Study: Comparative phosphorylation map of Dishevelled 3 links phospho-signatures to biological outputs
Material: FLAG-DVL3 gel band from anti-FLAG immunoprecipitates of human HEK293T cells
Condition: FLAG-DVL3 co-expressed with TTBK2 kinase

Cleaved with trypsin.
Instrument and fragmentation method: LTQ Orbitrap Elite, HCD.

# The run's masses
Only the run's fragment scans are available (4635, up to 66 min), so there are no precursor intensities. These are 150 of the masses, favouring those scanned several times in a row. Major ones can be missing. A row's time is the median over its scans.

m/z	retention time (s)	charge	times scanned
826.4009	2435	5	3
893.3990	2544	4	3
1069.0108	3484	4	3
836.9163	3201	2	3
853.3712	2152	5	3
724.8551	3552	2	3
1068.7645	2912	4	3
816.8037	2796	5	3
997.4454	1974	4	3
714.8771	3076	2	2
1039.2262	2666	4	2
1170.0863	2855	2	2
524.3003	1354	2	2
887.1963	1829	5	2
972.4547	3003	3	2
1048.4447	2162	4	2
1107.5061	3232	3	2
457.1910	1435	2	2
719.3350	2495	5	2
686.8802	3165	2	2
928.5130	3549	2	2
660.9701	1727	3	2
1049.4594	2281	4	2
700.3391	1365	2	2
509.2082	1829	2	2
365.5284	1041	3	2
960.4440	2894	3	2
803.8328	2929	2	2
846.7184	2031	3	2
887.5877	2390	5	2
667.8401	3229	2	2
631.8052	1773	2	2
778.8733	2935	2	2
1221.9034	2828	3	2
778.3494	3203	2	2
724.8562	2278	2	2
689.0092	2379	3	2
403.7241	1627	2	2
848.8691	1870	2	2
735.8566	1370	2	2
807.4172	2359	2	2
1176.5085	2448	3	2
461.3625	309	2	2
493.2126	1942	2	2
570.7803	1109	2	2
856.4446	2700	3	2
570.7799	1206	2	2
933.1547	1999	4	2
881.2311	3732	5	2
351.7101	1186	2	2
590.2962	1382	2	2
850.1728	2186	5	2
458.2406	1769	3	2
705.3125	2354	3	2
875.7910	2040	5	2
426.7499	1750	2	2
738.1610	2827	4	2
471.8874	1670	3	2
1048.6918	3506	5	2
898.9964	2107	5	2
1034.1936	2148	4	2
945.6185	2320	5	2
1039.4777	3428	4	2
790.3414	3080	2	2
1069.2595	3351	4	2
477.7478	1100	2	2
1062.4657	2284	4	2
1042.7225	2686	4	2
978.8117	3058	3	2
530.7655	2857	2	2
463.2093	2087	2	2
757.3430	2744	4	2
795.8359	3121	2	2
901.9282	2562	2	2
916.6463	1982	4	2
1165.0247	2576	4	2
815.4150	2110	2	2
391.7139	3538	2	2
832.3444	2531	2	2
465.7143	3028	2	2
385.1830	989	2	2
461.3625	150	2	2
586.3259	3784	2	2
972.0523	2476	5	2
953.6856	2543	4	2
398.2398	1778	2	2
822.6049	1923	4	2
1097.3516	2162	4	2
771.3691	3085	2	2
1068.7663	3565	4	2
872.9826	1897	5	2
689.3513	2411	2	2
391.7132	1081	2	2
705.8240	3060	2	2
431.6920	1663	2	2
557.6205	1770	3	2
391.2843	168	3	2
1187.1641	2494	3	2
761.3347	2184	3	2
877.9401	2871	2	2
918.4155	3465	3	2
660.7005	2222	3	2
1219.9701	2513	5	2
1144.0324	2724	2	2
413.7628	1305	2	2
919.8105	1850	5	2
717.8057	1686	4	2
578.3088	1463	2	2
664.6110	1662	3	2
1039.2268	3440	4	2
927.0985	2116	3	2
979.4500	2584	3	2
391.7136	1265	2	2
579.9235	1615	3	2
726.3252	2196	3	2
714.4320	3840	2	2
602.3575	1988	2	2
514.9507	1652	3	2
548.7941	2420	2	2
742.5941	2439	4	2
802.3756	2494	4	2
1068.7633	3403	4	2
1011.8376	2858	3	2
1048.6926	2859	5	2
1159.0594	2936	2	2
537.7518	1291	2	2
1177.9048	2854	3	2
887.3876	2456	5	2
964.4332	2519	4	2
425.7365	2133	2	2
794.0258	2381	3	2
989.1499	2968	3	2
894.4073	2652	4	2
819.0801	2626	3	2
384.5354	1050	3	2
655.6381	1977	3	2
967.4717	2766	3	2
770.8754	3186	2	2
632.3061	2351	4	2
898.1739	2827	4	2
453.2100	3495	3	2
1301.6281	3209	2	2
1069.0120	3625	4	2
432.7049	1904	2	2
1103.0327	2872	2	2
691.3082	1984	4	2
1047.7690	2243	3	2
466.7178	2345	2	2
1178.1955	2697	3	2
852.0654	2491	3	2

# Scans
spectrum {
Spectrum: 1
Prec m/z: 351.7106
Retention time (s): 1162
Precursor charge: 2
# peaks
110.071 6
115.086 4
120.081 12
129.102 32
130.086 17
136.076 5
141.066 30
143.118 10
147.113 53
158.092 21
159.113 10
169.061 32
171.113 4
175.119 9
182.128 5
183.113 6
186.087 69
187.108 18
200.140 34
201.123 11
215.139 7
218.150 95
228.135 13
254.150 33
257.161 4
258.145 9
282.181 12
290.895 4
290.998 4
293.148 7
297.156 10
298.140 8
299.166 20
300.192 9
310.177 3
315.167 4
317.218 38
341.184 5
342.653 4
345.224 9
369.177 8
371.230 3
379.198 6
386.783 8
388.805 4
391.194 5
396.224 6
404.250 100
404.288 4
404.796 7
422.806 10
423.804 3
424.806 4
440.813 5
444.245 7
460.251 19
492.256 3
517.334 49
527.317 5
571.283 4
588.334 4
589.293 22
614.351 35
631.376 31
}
Identified fragments: {"y1": 147.113, "y2": 218.150, "y3": 317.218, "y4": 404.250, "y5": 517.334, "y6": 631.376, "b2": 186.087, "y1-H2O": 129.102, "y1-NH3": 130.086, "y2-H2O": 200.140, "y2-NH3": 201.123, "y3-NH3": 300.192, "y6-NH3": 614.351, "b2-NH3": 169.061, "b4-NH3": 369.177, "a2": 158.092, "internal VA-CO": 143.118, "internal SV-CO": 159.113, "internal VA": 171.113, "internal SV": 187.108, "internal NI": 228.135, "internal SVA": 258.145, "internal NIS-H2O": 297.156, "internal NIS": 315.167, "internal ISVA": 371.230}
ID: ANISVAK
Posterior probability: 99%

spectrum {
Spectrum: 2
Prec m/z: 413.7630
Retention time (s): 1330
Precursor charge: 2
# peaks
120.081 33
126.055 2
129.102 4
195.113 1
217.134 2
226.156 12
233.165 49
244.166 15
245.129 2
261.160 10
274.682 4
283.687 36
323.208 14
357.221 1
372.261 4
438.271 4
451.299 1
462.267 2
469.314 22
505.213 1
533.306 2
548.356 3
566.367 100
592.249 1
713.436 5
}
Identified fragments: {"y2": 244.166, "y3": 372.261, "y4": 469.314, "y5": 566.367, "y5 2+": 283.687, "y6": 713.436, "y6 2+": 357.221, "b2": 261.160, "y1-H2O": 129.102, "y2-H2O": 226.156, "a2": 233.165, "internal PP": 195.113, "internal FP-CO": 217.134, "internal FP": 245.129, "internal PPK": 323.208, "Imm-F": 120.081}
ID: IFPPKPK
Posterior probability: 99%

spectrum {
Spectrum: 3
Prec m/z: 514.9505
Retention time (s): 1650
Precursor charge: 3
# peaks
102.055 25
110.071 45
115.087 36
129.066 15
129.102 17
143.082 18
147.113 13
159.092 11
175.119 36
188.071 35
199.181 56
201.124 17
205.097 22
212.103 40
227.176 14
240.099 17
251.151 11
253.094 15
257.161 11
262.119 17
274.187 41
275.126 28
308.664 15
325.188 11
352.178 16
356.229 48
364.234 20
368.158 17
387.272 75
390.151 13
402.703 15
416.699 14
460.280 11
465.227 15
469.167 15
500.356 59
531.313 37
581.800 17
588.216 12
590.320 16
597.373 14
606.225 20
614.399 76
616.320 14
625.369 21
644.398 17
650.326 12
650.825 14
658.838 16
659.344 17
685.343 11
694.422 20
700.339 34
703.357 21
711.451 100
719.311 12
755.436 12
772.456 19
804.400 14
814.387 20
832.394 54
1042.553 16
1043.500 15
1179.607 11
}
Identified fragments: {"y1": 175.119, "y2": 274.187, "y3": 387.272, "y4": 500.356, "y5": 614.399, "y6": 711.451, "y6 2+": 356.229, "y9": 1042.553, "y10": 1179.607, "y11 2+": 658.838, "b2": 227.176, "b3": 364.234, "b4 2+": 251.151, "b5": 616.320, "b5 2+": 308.664, "b6": 703.357, "b6 2+": 352.178, "b7": 832.394, "b7 2+": 416.699, "b8 2+": 465.227, "b9": 1043.500, "y2-NH3": 257.161, "y5-NH3": 597.373, "y6-NH3": 694.422, "y10-NH3 2+": 581.800, "y11-NH3 2+": 650.326, "b6-H2O": 685.343, "b7-H2O": 814.387, "a2": 199.181, "a7": 804.400, "internal PN": 212.103, "internal HD": 253.094, "internal HH": 275.126, "internal PNL": 325.188, "internal HHD": 390.151, "internal HDSE": 469.167, "Imm-E": 102.055, "Imm-H": 110.071, "y11-NH3 2+ M+1": 650.825, "y11 2+ M+1": 659.344}
ID: IIHHDSEPNLLVR
Posterior probability: 99%

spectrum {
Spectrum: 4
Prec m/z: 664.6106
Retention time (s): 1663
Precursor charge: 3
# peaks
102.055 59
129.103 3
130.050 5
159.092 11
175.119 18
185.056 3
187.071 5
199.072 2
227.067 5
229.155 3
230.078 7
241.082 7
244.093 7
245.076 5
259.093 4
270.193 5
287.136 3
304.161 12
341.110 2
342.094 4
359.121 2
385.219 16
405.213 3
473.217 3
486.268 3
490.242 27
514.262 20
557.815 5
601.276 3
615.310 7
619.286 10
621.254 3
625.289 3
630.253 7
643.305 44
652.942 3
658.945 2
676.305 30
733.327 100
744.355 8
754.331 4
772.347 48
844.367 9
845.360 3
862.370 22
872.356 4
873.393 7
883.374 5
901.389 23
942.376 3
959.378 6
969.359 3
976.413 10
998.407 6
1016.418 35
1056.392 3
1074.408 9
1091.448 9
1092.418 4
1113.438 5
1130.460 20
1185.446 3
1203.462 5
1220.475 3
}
Identified fragments: {"y1": 175.119, "y2": 304.161, "y3": 490.242, "y4": 619.286, "y5": 676.305, "y6": 733.327, "y7": 862.370, "y8": 976.413, "y9": 1091.448, "y10": 1220.475, "b2": 270.193, "b3": 385.219, "b4": 514.262, "b5": 643.305, "b6": 772.347, "b7": 901.389, "b8": 1016.418, "b9": 1130.460, "b10 2+": 630.253, "y2-NH3": 287.136, "y3-NH3": 473.217, "y4-H2O": 601.276, "y7-H2O": 844.367, "y8-NH3": 959.378, "y9-NH3": 1074.408, "y10-NH3": 1203.462, "b5-H2O": 625.289, "b6-H2O": 754.331, "b7-H2O": 883.374, "b8-H2O": 998.407, "b9-NH3": 1113.438, "b10-H2O 2+": 621.254, "a4": 486.268, "a5": 615.310, "a6": 744.355, "a7": 873.393, "internal EG": 187.071, "internal DE-H2O": 227.067, "internal DN": 230.078, "internal EE-H2O": 241.082, "internal NE": 244.093, "internal DE": 245.076, "internal EE": 259.093, "internal EDN-H2O": 341.110, "internal EDN": 359.121, "Imm-E": 102.055, "Imm-W": 159.092}
ID: RLDEEEEDNEGGEWER
Posterior probability: 99%

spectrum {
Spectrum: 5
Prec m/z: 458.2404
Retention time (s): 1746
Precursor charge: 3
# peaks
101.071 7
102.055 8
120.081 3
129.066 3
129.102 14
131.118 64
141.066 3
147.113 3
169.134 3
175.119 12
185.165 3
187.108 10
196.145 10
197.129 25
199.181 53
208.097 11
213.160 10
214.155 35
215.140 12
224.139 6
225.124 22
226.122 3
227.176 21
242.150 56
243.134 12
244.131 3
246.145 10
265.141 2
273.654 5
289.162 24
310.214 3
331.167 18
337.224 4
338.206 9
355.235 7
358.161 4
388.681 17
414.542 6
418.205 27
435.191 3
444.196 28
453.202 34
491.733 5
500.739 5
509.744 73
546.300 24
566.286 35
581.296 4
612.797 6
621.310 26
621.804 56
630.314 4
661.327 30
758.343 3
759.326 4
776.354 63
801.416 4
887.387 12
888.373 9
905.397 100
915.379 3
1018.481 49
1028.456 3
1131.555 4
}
Identified fragments: {"y1": 175.119, "y2": 289.162, "y3": 418.205, "y4": 546.300, "y4 2+": 273.654, "y5": 661.327, "y5 2+": 331.167, "y6": 776.354, "y6 2+": 388.681, "y7": 905.397, "y7 2+": 453.202, "y8": 1018.481, "y8 2+": 509.744, "y9": 1131.555, "y9 2+": 566.286, "y10 2+": 630.314, "b2": 242.150, "b3": 355.235, "y4-NH3 2+": 265.141, "y6-H2O": 758.343, "y6-NH3": 759.326, "y7-H2O": 887.387, "y7-NH3": 888.373, "y7-H2O 2+": 444.196, "y8-H2O 2+": 500.739, "y10-H2O 2+": 621.310, "y10-NH3 2+": 621.804, "b2-H2O": 224.139, "b2-NH3": 225.124, "b3-H2O": 337.224, "b3-NH3": 338.206, "a2": 214.155, "internal LL-CO": 199.181, "internal LE-CO": 215.140, "internal LL": 227.176, "internal LE": 243.134, "internal DK": 244.131, "internal LED": 358.161, "Imm-Q": 101.071, "Imm-E": 102.055}
ID: LQLLEDDKENR
Posterior probability: 99%

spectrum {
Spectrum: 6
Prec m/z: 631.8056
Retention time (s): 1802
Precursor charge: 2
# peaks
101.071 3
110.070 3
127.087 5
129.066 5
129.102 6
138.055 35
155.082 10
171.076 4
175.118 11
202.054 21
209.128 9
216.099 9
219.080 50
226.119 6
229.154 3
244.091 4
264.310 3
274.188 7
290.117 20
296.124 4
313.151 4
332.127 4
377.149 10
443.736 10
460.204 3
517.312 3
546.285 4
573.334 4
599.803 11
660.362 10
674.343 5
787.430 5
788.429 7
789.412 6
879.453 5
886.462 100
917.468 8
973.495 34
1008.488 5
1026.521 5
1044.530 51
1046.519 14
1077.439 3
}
Identified fragments: {"y1": 175.118, "y2": 274.188, "y5": 573.334, "y6": 660.362, "y7": 789.412, "y8": 886.462, "y8 2+": 443.736, "y9": 973.495, "y10": 1044.530, "b2": 219.080, "b3": 290.117, "b4": 377.149, "y10-H2O": 1026.521, "b2-CH4SO": 155.082, "b3-CH4SO": 226.119, "b4-CH4SO": 313.151, "precursor-CH4SO 2+": 599.803}
ID: AM(+15.99)ASPESGLEVR
Posterior probability: 99%

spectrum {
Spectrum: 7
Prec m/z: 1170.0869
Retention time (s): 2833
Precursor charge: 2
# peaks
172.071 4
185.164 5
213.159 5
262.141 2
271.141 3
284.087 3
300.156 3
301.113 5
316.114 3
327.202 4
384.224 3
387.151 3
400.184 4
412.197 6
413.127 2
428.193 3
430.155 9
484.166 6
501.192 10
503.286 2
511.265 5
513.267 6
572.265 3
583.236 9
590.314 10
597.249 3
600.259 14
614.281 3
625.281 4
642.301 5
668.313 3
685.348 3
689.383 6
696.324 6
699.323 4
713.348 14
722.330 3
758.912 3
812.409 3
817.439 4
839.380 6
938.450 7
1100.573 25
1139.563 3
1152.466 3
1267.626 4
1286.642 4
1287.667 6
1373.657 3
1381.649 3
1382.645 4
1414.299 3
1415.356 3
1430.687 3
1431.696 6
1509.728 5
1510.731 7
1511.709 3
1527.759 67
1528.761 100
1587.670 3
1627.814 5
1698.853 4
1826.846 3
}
Identified fragments: {"y2": 262.141, "y4": 503.286, "y5": 590.314, "y6": 689.383, "y7": 817.439, "y9": 1100.573, "y10": 1286.642, "y12": 1430.687, "y13": 1527.759, "b2": 213.159, "b3": 327.202, "b4": 384.224, "b5": 513.267, "b6": 642.301, "b7": 713.348, "b8": 812.409, "y13-H2O": 1509.728, "y13-NH3": 1510.731, "b6-NH3": 625.281, "b7-NH3": 696.324, "a2": 185.164, "a7": 685.348, "internal VNG": 271.141, "internal EAV": 300.156, "internal NGE": 301.113, "internal GEE": 316.114, "internal GEEA": 387.151, "internal VNGE": 400.184, "internal PWQ": 412.197, "internal PGSW": 428.193, "internal NGEE": 430.155, "internal PWQV": 511.265, "y13 M+1": 1528.761}
ID: IVNGEEAVPGSWPWQVSLQDK
Posterior probability: 99%

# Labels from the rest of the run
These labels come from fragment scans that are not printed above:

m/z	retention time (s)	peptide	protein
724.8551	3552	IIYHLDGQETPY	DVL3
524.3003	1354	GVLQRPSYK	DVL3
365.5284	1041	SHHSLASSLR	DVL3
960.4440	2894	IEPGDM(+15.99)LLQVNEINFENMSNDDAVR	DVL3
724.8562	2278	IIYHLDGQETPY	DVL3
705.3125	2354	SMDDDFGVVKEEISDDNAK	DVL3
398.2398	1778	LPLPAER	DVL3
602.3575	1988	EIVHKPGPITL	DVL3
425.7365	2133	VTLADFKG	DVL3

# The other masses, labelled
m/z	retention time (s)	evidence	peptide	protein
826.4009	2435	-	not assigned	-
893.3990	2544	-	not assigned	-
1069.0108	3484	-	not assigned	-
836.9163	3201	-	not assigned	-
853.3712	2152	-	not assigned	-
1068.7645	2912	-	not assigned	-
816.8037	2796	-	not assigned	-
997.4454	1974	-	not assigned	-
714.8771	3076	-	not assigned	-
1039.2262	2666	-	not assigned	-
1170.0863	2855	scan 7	IVNGEEAVPGSWPWQVSLQDK	Chymotrypsinogen A (P00766) of Bos taurus, a contaminant
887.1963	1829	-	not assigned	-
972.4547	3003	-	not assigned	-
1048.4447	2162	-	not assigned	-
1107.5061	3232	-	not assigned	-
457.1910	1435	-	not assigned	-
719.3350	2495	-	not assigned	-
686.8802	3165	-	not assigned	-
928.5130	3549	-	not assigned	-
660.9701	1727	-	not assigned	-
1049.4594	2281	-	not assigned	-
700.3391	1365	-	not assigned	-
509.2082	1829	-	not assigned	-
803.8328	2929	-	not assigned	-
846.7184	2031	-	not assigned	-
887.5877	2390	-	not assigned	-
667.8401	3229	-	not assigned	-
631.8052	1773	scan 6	AM(+15.99)ASPESGLEVR	DVL3
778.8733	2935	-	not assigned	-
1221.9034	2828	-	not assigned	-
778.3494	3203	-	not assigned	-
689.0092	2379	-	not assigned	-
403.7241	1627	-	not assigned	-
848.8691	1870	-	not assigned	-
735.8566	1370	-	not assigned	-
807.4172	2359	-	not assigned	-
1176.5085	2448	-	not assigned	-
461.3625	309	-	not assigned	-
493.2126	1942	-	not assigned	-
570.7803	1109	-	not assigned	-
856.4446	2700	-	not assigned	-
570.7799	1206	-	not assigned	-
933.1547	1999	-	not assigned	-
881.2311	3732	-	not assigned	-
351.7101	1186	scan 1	ANISVAK	DIS3
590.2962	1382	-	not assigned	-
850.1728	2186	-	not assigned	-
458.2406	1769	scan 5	LQLLEDDKENR	PARP1
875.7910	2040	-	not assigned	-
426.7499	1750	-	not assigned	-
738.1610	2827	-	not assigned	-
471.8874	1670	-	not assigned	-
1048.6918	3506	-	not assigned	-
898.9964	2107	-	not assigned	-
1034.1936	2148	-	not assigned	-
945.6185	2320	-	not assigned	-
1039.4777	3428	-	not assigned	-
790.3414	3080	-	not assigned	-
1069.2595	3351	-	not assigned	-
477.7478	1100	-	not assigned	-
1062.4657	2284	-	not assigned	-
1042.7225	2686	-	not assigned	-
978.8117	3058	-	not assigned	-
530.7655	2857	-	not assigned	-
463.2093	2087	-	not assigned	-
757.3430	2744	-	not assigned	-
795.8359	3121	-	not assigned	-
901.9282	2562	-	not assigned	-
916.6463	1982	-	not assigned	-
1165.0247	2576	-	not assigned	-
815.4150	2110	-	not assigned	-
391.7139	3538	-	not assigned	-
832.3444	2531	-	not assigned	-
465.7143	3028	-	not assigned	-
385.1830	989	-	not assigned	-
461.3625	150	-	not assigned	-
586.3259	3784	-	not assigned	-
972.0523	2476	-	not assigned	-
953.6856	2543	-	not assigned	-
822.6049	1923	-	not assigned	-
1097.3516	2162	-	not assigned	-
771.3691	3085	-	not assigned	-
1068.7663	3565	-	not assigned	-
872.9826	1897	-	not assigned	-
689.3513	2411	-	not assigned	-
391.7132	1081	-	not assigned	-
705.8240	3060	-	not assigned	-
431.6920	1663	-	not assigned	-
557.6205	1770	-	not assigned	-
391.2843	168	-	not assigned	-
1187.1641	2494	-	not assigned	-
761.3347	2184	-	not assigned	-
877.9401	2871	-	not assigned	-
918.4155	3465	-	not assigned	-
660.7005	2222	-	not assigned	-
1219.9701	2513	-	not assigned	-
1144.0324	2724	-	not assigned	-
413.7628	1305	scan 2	IFPPKPK	-
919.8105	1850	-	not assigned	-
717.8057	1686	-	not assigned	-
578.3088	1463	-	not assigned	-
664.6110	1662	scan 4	RLDEEEEDNEGGEWER	EIF3C
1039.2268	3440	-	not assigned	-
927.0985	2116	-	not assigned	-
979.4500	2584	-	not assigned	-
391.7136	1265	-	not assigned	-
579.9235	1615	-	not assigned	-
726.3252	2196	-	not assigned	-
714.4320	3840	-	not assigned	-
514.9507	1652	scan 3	IIHHDSEPNLLVR	AP2A2
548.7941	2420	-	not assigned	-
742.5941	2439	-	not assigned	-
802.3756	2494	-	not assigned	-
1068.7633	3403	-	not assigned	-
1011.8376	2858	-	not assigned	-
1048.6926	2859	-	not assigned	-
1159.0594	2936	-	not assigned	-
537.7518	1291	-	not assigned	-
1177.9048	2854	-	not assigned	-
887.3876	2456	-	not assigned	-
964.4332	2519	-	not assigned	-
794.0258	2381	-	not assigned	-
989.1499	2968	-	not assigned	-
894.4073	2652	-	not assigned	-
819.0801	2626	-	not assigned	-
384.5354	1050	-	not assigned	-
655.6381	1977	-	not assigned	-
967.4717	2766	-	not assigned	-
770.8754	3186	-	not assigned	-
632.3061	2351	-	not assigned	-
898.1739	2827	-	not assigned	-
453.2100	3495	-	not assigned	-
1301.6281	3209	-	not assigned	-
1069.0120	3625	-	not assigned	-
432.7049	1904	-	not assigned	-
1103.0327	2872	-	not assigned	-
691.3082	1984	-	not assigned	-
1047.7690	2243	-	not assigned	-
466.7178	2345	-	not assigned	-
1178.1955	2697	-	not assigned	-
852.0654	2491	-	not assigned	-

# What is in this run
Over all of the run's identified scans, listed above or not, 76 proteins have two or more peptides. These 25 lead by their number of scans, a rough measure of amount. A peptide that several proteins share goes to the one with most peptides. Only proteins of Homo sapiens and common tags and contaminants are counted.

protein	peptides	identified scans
Segment polarity protein dishevelled homolog DVL-3 (DVL3, Q92997)	65	112
ATP-citrate synthase (ACLY, P53396)	32	34
Chymotrypsinogen A (P00766, Bos taurus), a common contaminant	23	33
Transcription intermediary factor 1-beta (TRIM28, Q13263)	25	27
Heterogeneous nuclear ribonucleoprotein U-like protein 1 (HNRNPUL1, Q9BUJ2)	24	27
Heterogeneous nuclear ribonucleoprotein U (HNRNPU, Q00839)	23	27
C-1-tetrahydrofolate synthase, cytoplasmic (MTHFD1, P11586)	24	24
Staphylococcal nuclease domain-containing protein 1 (SND1, Q7KZF4)	23	24
AP-2 complex subunit alpha-1 (AP2A1, O95782)	21	22
Keratin, type II cytoskeletal 1 (KRT1, P04264), a common contaminant	21	21
Eukaryotic translation initiation factor 3 subunit C (EIF3C, Q99613)	18	19
Poly [ADP-ribose] polymerase 1 (PARP1, P09874)	18	18
Keratin, type I cytoskeletal 10 (KRT10, P13645), a common contaminant	18	18
RNA cytosine C(5)-methyltransferase NSUN2 (NSUN2, Q08J23)	17	17
AP-2 complex subunit beta (AP2B1, P63010)	17	17
Eukaryotic translation initiation factor 3 subunit B (EIF3B, P55884)	15	16
DNA replication licensing factor MCM6 (MCM6, Q14566)	15	15
Cell division cycle 5-like protein (CDC5L, Q99459)	14	15
DNA replication licensing factor MCM3 (MCM3, P25205)	14	14
AP-2 complex subunit alpha-2 (AP2A2, O94973)	13	14
116 kDa U5 small nuclear ribonucleoprotein component (EFTUD2, Q15029)	12	12
DNA replication licensing factor MCM4 (MCM4, P33991)	12	12
N-alpha-acetyltransferase 15, NatA auxiliary subunit (NAA15, Q9BXJ9)	11	11
Double-stranded RNA-specific adenosine deaminase (ADAR, P55265)	11	11
Coatomer subunit beta' (COPB2, P35606)	10	10